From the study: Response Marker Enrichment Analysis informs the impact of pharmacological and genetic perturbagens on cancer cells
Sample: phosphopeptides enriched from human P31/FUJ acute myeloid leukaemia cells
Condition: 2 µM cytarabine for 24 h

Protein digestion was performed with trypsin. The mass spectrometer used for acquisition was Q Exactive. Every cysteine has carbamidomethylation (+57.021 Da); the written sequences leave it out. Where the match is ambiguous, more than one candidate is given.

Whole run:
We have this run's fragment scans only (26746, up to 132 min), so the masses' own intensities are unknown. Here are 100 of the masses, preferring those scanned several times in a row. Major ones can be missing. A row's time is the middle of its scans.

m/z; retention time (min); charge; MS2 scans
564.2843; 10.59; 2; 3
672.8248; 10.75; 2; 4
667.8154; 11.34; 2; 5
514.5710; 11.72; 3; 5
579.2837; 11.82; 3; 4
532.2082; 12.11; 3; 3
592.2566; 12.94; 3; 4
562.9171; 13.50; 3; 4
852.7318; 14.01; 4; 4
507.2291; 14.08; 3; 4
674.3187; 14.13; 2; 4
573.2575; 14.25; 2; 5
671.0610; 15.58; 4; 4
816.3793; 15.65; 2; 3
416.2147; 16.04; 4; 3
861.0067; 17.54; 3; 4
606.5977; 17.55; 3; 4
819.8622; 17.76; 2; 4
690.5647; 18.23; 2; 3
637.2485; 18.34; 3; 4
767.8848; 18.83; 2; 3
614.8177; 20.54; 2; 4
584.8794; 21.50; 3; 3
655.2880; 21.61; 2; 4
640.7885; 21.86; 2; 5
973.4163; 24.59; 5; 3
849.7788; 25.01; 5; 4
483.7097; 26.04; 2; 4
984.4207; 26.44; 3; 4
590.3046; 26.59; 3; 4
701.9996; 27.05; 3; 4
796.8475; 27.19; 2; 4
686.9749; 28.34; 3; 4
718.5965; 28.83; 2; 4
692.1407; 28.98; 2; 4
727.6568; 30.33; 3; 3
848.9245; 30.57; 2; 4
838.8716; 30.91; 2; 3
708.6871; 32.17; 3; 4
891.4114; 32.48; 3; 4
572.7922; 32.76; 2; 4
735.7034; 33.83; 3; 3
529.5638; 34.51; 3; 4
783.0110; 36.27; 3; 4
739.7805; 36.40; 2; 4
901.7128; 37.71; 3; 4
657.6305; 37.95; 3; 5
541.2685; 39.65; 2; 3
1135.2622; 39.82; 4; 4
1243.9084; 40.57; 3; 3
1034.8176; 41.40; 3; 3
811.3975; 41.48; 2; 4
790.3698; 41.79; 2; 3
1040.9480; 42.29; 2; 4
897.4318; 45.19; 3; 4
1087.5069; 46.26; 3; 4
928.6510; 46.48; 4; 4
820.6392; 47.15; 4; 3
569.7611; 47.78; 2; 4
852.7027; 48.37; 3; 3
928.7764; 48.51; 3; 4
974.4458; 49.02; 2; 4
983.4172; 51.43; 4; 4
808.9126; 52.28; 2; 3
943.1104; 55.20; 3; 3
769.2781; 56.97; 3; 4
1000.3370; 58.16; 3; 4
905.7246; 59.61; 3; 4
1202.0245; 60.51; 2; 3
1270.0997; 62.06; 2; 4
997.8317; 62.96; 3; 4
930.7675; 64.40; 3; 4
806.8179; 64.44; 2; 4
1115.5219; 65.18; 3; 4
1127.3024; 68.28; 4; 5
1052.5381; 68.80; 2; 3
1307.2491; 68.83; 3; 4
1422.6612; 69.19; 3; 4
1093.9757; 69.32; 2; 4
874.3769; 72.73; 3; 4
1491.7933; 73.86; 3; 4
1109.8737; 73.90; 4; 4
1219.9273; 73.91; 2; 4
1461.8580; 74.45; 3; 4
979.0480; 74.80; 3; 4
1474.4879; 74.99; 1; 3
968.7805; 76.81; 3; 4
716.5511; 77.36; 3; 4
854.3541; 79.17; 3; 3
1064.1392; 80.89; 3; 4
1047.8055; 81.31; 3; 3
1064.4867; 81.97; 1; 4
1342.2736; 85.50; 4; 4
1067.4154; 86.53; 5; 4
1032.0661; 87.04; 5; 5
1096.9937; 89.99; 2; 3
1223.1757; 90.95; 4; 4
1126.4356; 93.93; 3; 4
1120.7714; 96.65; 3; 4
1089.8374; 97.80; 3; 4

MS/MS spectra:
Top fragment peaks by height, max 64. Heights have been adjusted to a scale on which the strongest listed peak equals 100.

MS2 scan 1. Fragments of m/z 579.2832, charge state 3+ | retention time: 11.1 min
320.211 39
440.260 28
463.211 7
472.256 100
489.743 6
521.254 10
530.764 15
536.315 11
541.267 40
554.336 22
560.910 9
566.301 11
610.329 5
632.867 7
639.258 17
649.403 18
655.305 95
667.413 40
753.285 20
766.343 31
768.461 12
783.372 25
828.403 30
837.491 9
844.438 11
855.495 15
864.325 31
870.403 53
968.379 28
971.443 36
Fragment matches: y4 (472.26) | y5 +S[Phospho] (639.26) | y6 +N (753.29) | y8 +SQ (968.38) | b5 (554.34) | b6 +I (667.41) | b7 +T (768.46) | b8 +S (855.50) | y5-H3PO4 (541.27) | y6-H3PO4 (655.31) | y7-H3PO4 (783.37) | y7-NH3 (864.33) | y8-H3PO4 (870.40) | y9-H3PO4 (971.44) | b5-H2O (536.32) | b6-H2O (649.40) | b8-H2O (837.49)
Candidate: KKEPAITSQNS[Phospho]PEAR
Probability: 0.99
Next best: nothing close

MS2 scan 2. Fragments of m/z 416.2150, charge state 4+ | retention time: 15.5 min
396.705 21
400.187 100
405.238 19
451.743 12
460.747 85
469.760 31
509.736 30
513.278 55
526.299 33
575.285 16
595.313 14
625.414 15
Fragment matches: y5 (625.41) | y6(2+) +S[Phospho] (396.71) | y9(2+) +LED (575.29) | b4 (400.19) | b5 +L (513.28) | y7-H3PO4(2+) (405.24) | y8-H3PO4(2+) (469.76) | y8-H2O(2+) (509.74) | y9-H3PO4(2+) (526.30)
Candidate: RAGDLLEDS[Phospho]PKRPK
Probability: 0.90
Next best: nothing close

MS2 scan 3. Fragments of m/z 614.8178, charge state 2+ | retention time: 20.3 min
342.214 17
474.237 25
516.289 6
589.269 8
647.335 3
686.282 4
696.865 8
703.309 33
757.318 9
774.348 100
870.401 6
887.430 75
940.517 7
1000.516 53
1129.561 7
Fragment matches: y4 (474.24) | y5 +D (589.27) | y6 +N (703.31) | y7 +A (774.35) | y8 +I (887.43) | y9 +I (1000.52) | y10 +E (1129.56) | y6-NH3 (686.28) | y7-NH3 (757.32) | y8-NH3 (870.40)
Candidate: VEIIANDQGNR
Probability: 0.95
Next best: nothing close

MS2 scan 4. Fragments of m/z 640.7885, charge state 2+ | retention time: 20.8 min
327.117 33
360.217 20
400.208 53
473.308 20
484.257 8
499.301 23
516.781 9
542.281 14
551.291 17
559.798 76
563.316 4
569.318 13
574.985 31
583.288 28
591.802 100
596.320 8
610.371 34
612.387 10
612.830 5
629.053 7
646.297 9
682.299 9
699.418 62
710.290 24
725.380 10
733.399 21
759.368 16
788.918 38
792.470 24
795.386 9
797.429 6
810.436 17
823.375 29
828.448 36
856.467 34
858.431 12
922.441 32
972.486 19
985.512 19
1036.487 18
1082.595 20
Fragment matches: y3 +VNK (360.22) | y4 +L (473.31) | y5 +H (610.37) | y7 +M[Oxidation]V (856.47) | y8 +E (985.51) | y7-CH4SO (792.47) | y8-H2O(2+) (484.26) | b6-H3PO4 (710.29) | b7-H3PO4 (823.38) | b8-H3PO4 (922.44) | b9-H3PO4 (1036.49) | p-H3PO4(2+) (591.80)
Candidate: S[Phospho]QEM[Oxidation]VHLVNK
Probability: 0.99
Next best: nothing close

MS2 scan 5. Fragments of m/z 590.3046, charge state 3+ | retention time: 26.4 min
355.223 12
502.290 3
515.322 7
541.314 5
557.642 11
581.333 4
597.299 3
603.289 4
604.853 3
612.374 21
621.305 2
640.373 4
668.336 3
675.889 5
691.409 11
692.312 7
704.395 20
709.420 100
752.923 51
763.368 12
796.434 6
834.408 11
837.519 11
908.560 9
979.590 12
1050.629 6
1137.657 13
Fragment matches: y5 (515.32) | y6 +P (612.37) | y7 +P (709.42) | y8 +K (837.52) | y9 +A (908.56) | y10 +A (979.59) | y11 +A (1050.63) | y12 +S (1137.66) | y13(2+) +A (604.85) | y14(2+) +A (640.37) | y15(2+) +A (675.89) | y16(2+) +G (704.40) | y17(2+) +P (752.92) | y17(3+) (502.29) | y7-H2O (691.41) | b8-H3PO4 (621.31) | b10-H3PO4 (763.37) | b11-H3PO4 (834.41) | p-H3PO4(3+) (557.64)
Candidate: S[Phospho]PPGAAASAAAKPPPLSAK
Probability: 0.99
Next best: nothing close

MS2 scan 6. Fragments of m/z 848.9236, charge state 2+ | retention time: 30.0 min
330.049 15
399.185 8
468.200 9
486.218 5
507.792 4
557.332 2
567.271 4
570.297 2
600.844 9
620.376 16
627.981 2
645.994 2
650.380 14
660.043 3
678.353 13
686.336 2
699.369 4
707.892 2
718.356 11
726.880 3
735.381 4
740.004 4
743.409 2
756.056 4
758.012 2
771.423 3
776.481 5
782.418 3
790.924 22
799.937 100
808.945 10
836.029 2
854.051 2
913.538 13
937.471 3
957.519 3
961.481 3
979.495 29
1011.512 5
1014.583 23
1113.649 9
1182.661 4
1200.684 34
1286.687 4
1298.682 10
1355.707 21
Fragment matches: y6 (718.36) | y8 +HR (1011.51) | y12(2+) (699.37) | b4 (399.19) | b5 +S (486.22) | b7 +VT (686.34) | b9 +HR (979.50) | b12 +PPL (1286.69) | y6-H3PO4 (620.38) | y7-H3PO4 (776.48) | y8-H3PO4 (913.54) | y9-H3PO4 (1014.58) | y9-H3PO4(2+) (507.79) | y10-H3PO4 (1113.65) | y10-H3PO4(2+) (557.33) | y11-H3PO4 (1200.68) | y11-H3PO4(2+) (600.84) | y12-H3PO4(2+) (650.38) | y13-H3PO4(2+) (707.89) | y14-H3PO4(2+) (743.41) | b6-H2O (567.27) | b9-H2O (961.48) | b13-H3PO4 (1355.71) | b13-H3PO4(2+) (678.35) | b14-H3PO4(2+) (726.88) | p-H3PO4(2+) (799.94)
Candidate: [Acetyl]-AADVSVTHRPPLS[Phospho]PK
Probability: 0.99
Next best: nothing close

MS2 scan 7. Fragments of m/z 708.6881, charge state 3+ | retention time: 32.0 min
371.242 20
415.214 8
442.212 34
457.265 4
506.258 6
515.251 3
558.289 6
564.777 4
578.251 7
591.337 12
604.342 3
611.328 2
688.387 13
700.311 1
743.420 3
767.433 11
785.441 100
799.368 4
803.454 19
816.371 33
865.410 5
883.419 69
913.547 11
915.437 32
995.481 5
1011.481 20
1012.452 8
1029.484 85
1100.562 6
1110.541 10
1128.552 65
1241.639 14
Fragment matches: y3 +PVR (371.24) | y7 (883.42) | y7(2+) (442.21) | b5 (558.29) | b7 +EE (816.37) | b8 +V (915.44) | b9 +N (1029.48) | b9(2+) (515.25) | b10 +V (1128.55) | b10(2+) (564.78) | b11 +I (1241.64) | y5-H3PO4 (591.34) | y6-H3PO4 (688.39) | y7-H3PO4 (785.44) | y7-H2O (865.41) | b9-H2O (1011.48) | b9-NH3 (1012.45) | b10-H2O (1110.54) | a10 (1100.56)
Candidate: KSNLDEEVNVIPPHT[Phospho]PVR
Probability: 0.99
Next best: nothing close

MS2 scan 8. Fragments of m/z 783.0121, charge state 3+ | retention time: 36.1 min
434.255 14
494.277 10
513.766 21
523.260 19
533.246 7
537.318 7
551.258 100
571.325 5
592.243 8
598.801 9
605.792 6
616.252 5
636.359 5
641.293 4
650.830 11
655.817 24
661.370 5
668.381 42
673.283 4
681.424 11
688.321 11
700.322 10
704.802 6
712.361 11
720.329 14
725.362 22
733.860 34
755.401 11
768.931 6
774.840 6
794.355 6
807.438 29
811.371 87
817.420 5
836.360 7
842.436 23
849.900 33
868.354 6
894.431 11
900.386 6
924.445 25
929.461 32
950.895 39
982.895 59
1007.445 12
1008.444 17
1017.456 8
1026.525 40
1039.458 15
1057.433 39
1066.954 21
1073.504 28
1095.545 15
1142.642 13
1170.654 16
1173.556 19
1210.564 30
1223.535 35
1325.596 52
Fragment matches: y4 (434.26) | y5 +H (571.33) | y6 +P (668.38) | y7 +S (755.40) | y8 +S (842.44) | y9 +S (929.46) | y10 +P (1026.53) | y10(2+) (513.77) | b5 (551.26) | b7 +PY (811.37) | b8 +I (924.45) | b19(2+) (1057.43) | y11-H3PO4 (1095.55) | y12-H3PO4 (1210.56) | y12-H3PO4(2+) (605.79) | y13-H3PO4 (1325.60) | y16-H3PO4(2+) (849.90) | b5-H2O (533.25) | b7-NH3 (794.36) | b11-H3PO4 (1223.54) | b19-H3PO4(2+) (1008.44) | a5 (523.26)
Candidate: HQDGLPYIDDS[Phospho]PSSSPHLSSK
Probability: 0.99
Next best: nothing close

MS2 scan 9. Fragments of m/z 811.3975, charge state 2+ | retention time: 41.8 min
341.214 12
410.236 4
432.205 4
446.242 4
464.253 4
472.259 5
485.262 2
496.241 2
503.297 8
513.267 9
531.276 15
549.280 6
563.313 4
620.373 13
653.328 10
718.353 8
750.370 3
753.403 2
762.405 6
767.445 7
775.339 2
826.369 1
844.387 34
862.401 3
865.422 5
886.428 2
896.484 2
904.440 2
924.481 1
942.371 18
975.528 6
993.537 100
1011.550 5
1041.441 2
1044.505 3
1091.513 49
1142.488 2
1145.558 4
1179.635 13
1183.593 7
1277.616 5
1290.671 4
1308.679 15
Fragment matches: y3 +PPK (341.21) | y6 +PLS[Phospho] (718.35) | y7 +F (865.42) | y9 +PE (1091.51) | y11 +SV (1277.62) | b4 (432.21) | b5 +V (531.28) | b8 +PEF (904.44) | y4-H3PO4 (410.24) | y6-H3PO4 (620.37) | y7-H3PO4 (767.45) | y8-H3PO4 (896.48) | y9-H3PO4 (993.54) | y11-H3PO4 (1179.64) | y12-H3PO4 (1308.68) | b5-H2O (513.27) | b8-H2O (886.43) | b10-NH3(2+) (549.28) | b11-H3PO4 (1183.59) | p-H3PO4(2+) (762.41)
Candidate: SKESVPEFPLS[Phospho]PPK
Probability: 0.99
Next best: nothing close

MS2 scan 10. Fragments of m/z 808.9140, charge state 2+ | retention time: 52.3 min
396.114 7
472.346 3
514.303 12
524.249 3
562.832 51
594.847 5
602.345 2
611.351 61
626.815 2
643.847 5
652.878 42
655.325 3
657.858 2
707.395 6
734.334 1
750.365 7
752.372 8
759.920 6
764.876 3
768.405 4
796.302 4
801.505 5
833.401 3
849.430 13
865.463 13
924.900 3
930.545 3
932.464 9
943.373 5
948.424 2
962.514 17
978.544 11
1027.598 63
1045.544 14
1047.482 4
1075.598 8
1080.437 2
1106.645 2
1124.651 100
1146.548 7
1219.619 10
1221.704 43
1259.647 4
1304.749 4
Fragment matches: y4 (472.35) | y7 +TEV (801.51) | y8 +E (930.55) | y9 +P (1027.60) | y9(2+) (514.30) | y10 +P (1124.65) | y10(2+) (562.83) | y11 +P (1221.70) | y11(2+) (611.35) | b3 +DVT[Phospho] (396.11) | y10-H2O (1106.65) | y11-H2O(2+) (602.35) | y12-H3PO4 (1304.75) | y12-H3PO4(2+) (652.88) | b9-H3PO4 (948.42) | b12-H3PO4 (1259.65) | p-H3PO4(2+) (759.92) | int(PETEVV) (655.33)
Candidate: DVT[Phospho]PPPETEVVLIK
Probability: 0.99
Next best: nothing close

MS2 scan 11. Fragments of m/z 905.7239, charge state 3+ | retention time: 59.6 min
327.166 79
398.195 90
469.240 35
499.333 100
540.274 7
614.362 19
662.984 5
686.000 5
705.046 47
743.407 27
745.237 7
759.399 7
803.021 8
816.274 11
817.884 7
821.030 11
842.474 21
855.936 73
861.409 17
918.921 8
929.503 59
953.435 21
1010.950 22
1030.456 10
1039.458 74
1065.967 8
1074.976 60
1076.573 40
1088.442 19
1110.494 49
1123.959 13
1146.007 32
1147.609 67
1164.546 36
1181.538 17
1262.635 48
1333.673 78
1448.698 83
Fragment matches: y4 (499.33) | y5 +D (614.36) | y6 +E (743.41) | y7 +V (842.47) | y8 +S (929.50) | y9 +F (1076.57) | y10 +A (1147.61) | y11 +D (1262.64) | y12 +A (1333.67) | y13 +D (1448.70) | y15(2+) +SW (861.41) | y16(2+) +D (918.92) | y19(2+) +GDS[Phospho] (1088.44) | y20(2+) +A (1123.96) | b4 (327.17) | b6 +AA (469.24) | b7 +A (540.27) | y17-H3PO4(2+) (953.44) | y18-H3PO4(2+) (1010.95) | y19-H3PO4(2+) (1039.46) | y20-H3PO4(2+) (1074.98) | y21-H3PO4(2+) (1110.49) | y22-H3PO4(2+) (1146.01) | y23-H3PO4(2+) (1181.54)
Candidate: [Acetyl]-AAAAAAAGDS[Phospho]DSWDADAFSVEDPVRK
Probability: 0.98
Next best: nothing close

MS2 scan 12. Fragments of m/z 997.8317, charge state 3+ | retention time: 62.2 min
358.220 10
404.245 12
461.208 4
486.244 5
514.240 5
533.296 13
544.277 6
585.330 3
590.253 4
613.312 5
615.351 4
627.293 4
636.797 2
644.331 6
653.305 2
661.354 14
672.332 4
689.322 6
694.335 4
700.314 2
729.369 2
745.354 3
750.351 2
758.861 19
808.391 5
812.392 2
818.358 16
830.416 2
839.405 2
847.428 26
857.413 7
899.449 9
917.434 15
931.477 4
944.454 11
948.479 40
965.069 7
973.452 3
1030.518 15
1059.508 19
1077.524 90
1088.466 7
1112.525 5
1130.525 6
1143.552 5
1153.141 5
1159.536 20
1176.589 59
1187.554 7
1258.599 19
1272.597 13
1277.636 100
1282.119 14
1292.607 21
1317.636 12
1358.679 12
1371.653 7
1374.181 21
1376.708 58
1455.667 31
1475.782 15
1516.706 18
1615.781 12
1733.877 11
Fragment matches: y4 (404.25) | y5 +E (533.30) | y6 +Q (661.35) | y7 +W (847.43) | y8 +T (948.48) | y9 +E (1077.52) | y10 +V (1176.59) | y11 +T (1277.64) | y12 +V (1376.71) | y13 +V (1475.78) | y15 +EE (1733.88) | y16(2+) +K (931.48) | y22(2+) (1282.12) | y23(2+) +A (1317.64) | y24(2+) +L (1374.18) | b3 +MLL (358.22) | b5 +AD (544.28) | b6 +Q (672.33) | b7 +G (729.37) | b8 +Q (857.41) | b9 +S (944.45) | b10 +W (1130.53) | b12(2+) +KE (694.34) | b13 +E (1516.71) | b13(2+) (758.86) | b14 +V (1615.78) | b14(2+) (808.39) | y6-NH3 (644.33) | y7-NH3 (830.42) | y9-H2O (1059.51) | y12-H2O (1358.68) | b8-H2O (839.41) | b10-H2O (1112.53) | b13-NH3(2+) (750.35) | b16-H2O(2+) (899.45)
Candidate: MLLADQGQSWKEEVVTVETWQEGSLK
Probability: 0.99
Next best: nothing close

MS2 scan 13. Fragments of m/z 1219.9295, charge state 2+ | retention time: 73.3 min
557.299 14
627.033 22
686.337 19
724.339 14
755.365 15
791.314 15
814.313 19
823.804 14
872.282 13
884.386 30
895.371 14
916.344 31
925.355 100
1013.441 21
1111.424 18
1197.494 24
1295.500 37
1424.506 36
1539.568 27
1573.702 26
Fragment matches: b5 (557.30) | b6 +E (686.34) | b9 +S[Phospho]EE (1111.42) | b7-H3PO4 (755.37) | b8-H3PO4 (884.39) | b9-H3PO4 (1013.44) | b12-H3PO4 (1424.51)
Candidate: VEAKEES[Phospho]EES[Phospho]DEDM[Oxidation]GFGLFD
Probability: 0.90
Next best: nothing close

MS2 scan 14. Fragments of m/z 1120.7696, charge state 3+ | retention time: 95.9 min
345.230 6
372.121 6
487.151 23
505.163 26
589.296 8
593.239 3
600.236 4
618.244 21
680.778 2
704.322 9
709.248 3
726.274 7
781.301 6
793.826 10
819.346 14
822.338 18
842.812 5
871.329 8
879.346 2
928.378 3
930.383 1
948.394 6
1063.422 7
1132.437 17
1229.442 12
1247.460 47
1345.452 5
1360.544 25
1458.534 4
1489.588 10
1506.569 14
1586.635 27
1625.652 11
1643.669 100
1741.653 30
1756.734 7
Fragment matches: y3 +LGR (345.23) | y5 +DE (589.30) | y6 +D (704.32) | y7 +D (819.35) | y8 +E (948.39) | y9 +D (1063.42) | y11 +DS[Phospho] (1345.45) | y12 +L (1458.53) | y14(2+) +PE (842.81) | y15 +G (1741.65) | y15(2+) (871.33) | b4 (505.16) | b5 +L (618.24) | b6 +Y (781.30) | b12 (1506.57) | y8-H2O (930.38) | y10-H3PO4 (1132.44) | y11-H3PO4 (1247.46) | y12-H3PO4 (1360.54) | y12-H3PO4(2+) (680.78) | y13-H3PO4 (1489.59) | y14-H3PO4 (1586.64) | y14-H3PO4(2+) (793.83) | y15-H3PO4 (1643.67) | y15-H3PO4(2+) (822.34) | b3-H2O (372.12) | b4-H2O (487.15) | b5-H2O (600.24) | b15-NH3 (1756.73)
Candidate: [Acetyl]-MDTDLYDEFGNYIGPELDS[Phospho]DEDDDELGR
Probability: 0.99
Next best: nothing close

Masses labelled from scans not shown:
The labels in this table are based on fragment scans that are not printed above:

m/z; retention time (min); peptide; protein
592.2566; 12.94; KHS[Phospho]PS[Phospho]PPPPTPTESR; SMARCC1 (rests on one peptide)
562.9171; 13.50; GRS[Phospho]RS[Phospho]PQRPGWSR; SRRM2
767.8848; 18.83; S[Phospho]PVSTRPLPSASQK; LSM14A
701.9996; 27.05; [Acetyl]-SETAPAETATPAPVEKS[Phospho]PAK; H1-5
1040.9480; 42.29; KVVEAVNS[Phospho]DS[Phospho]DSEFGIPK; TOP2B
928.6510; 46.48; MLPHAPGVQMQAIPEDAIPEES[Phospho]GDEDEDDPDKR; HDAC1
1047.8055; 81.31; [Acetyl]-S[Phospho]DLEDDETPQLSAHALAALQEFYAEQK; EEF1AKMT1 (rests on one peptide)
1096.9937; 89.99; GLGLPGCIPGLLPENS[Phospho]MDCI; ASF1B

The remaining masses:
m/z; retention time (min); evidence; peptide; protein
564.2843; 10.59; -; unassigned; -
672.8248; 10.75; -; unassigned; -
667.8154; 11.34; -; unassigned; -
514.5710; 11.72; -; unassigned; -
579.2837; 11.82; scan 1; KKEPAITSQNS[Phospho]PEAR; TCEA1
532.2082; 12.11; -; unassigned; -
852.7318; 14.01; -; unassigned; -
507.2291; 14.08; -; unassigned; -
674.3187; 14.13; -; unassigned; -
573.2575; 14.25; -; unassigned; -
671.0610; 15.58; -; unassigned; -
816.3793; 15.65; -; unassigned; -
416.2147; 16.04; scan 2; RAGDLLEDS[Phospho]PKRPK; HDGF
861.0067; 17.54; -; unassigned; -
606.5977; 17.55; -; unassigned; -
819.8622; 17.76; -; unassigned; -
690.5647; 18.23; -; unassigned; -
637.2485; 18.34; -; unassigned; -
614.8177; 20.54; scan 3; VEIIANDQGNR; HSPA8 (or a close relative)
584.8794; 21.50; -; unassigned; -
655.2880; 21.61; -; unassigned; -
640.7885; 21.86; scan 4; S[Phospho]QEM[Oxidation]VHLVNK; CD44
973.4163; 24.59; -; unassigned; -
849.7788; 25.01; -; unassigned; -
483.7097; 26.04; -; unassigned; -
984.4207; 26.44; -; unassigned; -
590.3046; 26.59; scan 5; S[Phospho]PPGAAASAAAKPPPLSAK; IRF2BP2
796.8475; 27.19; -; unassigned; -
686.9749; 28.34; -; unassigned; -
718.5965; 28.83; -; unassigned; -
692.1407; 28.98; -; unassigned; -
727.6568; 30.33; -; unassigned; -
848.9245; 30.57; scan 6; [Acetyl]-AADVSVTHRPPLS[Phospho]PK; RAVER1 (or a close relative)
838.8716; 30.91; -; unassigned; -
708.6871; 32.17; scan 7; KSNLDEEVNVIPPHT[Phospho]PVR; RB1
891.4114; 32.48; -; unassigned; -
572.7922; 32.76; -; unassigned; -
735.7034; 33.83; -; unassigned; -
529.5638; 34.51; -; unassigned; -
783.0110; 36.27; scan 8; HQDGLPYIDDS[Phospho]PSSSPHLSSK; BCR
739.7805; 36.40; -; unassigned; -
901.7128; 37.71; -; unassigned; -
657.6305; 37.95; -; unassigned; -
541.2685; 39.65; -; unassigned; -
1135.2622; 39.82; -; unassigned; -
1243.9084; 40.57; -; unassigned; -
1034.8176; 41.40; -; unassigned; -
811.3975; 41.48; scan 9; SKESVPEFPLS[Phospho]PPK; STMN1
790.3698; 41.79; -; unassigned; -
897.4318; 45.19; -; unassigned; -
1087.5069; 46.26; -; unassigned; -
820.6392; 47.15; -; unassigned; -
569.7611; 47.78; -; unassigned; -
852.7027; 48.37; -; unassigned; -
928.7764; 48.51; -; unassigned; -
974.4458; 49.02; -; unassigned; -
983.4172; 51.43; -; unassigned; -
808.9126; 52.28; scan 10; DVT[Phospho]PPPETEVVLIK; MAP4
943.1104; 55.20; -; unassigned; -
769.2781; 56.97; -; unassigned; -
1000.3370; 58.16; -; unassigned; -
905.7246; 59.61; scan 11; [Acetyl]-AAAAAAAGDS[Phospho]DSWDADAFSVEDPVRK; EIF3J
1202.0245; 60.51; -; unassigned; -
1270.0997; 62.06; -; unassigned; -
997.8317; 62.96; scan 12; MLLADQGQSWKEEVVTVETWQEGSLK; GSTP1
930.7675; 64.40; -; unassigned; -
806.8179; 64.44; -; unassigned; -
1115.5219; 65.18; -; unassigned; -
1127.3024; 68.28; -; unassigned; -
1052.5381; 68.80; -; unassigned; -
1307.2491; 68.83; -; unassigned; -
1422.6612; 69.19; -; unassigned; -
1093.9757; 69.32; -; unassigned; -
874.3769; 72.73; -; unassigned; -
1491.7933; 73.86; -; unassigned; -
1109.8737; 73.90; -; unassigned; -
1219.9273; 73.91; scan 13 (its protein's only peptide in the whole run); VEAKEES[Phospho]EES[Phospho]DEDM[Oxidation]GFGLFD; RPLP0P6 (or a close relative) (rests on one peptide)
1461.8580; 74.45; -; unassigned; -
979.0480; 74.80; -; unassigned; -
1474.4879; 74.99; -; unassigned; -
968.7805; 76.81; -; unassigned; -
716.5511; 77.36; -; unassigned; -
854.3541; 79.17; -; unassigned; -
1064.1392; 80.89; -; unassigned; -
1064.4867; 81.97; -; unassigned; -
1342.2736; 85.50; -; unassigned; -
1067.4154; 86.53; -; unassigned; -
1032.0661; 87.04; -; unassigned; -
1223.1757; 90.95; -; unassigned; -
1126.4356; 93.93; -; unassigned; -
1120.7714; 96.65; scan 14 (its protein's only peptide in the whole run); [Acetyl]-MDTDLYDEFGNYIGPELDS[Phospho]DEDDDELGR; EFTUD2 (rests on one peptide)
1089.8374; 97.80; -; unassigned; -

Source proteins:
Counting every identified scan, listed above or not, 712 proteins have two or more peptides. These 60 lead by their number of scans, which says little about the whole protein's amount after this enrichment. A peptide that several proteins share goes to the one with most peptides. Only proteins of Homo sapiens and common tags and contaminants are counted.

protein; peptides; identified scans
Nucleophosmin (NPM1, P06748); 21; 217
Serine/arginine repetitive matrix protein 2 (SRRM2, Q9UQ35); 47; 125
Retinoblastoma-associated protein (RB1, P06400); 16; 84
Eukaryotic translation initiation factor 4E-binding protein 1 (EIF4EBP1, Q13541); 4; 57
Serine/arginine repetitive matrix protein 1 (SRRM1, Q8IYB3); 19; 56
Heterogeneous nuclear ribonucleoprotein U (HNRNPU, Q00839); 6; 54
Lymphocyte-specific protein 1 (LSP1, P33241); 5; 50
Histone deacetylase 2 (HDAC2, Q92769); 5; 38
DNA topoisomerase 2-beta (TOP2B, Q02880); 10; 36
Transcription intermediary factor 1-beta (TRIM28, Q13263); 8; 36
Protein S100-A9 (S100A9, P06702); 3; 36
Large ribosomal subunit protein P2 (RPLP2, P05387); 3; 34
Alpha-2-HS-glycoprotein (AHSG, P12763, Bos taurus), a common contaminant; 2; 34
Bcl-2-associated transcription factor 1 (BCLAF1, Q9NYF8); 14; 33
Histone H1.5 (H1-5, P16401); 5; 33
Chromosome alignment-maintaining phosphoprotein 1 (CHAMP1, Q96JM3); 14; 32
Protein LSM14 homolog A (LSM14A, Q8ND56); 6; 32
Cofilin-1 (CFL1, P23528); 4; 32
Hsp90 co-chaperone Cdc37 (CDC37, Q16543); 3; 31
Plastin-2 (LCP1, P13796); 14; 30
Interferon regulatory factor 2-binding protein 2 (IRF2BP2, Q7Z5L9); 7; 29
Actin, cytoplasmic 2 (ACTG1, P63261); 10; 28
Eukaryotic translation initiation factor 2 subunit 2 (EIF2S2, P20042); 5; 28
Poly(rC)-binding protein 1 (PCBP1, Q15365); 3; 28
Prostaglandin E synthase 3 (PTGES3, Q15185); 7; 27
TP53-binding protein 1 (TP53BP1, Q12888); 19; 26
Stathmin (STMN1, P16949); 5; 26
La-related protein 1 (LARP1, Q6PKG0); 14; 25
DNA replication licensing factor MCM2 (MCM2, P49736); 8; 25
Alpha-S1-casein (CSN1S1, P02662, Bos taurus), a common contaminant; 6; 24
Elongation factor 1-alpha 1 (EEF1A1, P68104) (or a close relative); 7; 23
Reticulon-4 (RTN4, Q9NQC3); 3; 23
RAS protein activator like-3 (RASAL3, Q86YV0); 10; 22
Nuclear ubiquitous casein and cyclin-dependent kinase substrate 1 (NUCKS1, Q9H1E3); 7; 22
ATP-binding cassette sub-family F member 1 (ABCF1, Q8NE71); 5; 22
Calnexin (CANX, P27824); 4; 22
Ataxin-2-like protein (ATXN2L, Q8WWM7); 7; 21
Probable ATP-dependent RNA helicase DDX46 (DDX46, Q7L014); 2; 21
Treacle protein (TCOF1, Q13428); 13; 20
Thyroid hormone receptor-associated protein 3 (THRAP3, Q9Y2W1); 12; 20
Ribosomal protein S6 kinase alpha-1 (RPS6KA1, Q15418); 4; 20
Rho guanine nucleotide exchange factor 2 (ARHGEF2, Q92974); 3; 20
Histone deacetylase 1 (HDAC1, Q13547); 2; 20
Splicing factor, arginine/serine-rich 19 (SCAF1, Q9H7N4); 7; 19
Ubiquitin-associated protein 2-like (UBAP2L, Q14157); 5; 19
Insulin receptor substrate 2 (IRS2, Q9Y4H2); 10; 18
Zinc finger CCCH domain-containing protein 13 (ZC3H13, Q5T200); 10; 18
WD repeat and HMG-box DNA-binding protein 1 (WDHD1, O75717); 8; 18
Poly(rC)-binding protein 2 (PCBP2, Q15366); 3; 18
Splicing factor 1 (SF1, Q15637); 2; 18
SNW domain-containing protein 1 (SNW1, Q13573); 2; 18
Bridging integrator 2 (BIN2, Q9UBW5); 8; 17
Rho GTPase-activating protein 45 (ARHGAP45, Q92619); 8; 17
Zinc finger C3HC-type protein 1 (ZC3HC1, Q86WB0); 7; 17
Heat shock protein HSP 90-beta (HSP90AB1, P08238); 6; 17
Ras-related protein Rab-44 (RAB44, Q7Z6P3); 6; 17
Glyceraldehyde-3-phosphate dehydrogenase (GAPDH, P04406); 5; 17
Sister chromatid cohesion protein PDS5 homolog B (PDS5B, Q9NTI5); 5; 17
Lamina-associated polypeptide 2, isoform alpha (TMPO, P42166); 3; 17
Eukaryotic translation initiation factor 3 subunit J (EIF3J, O75822); 2; 17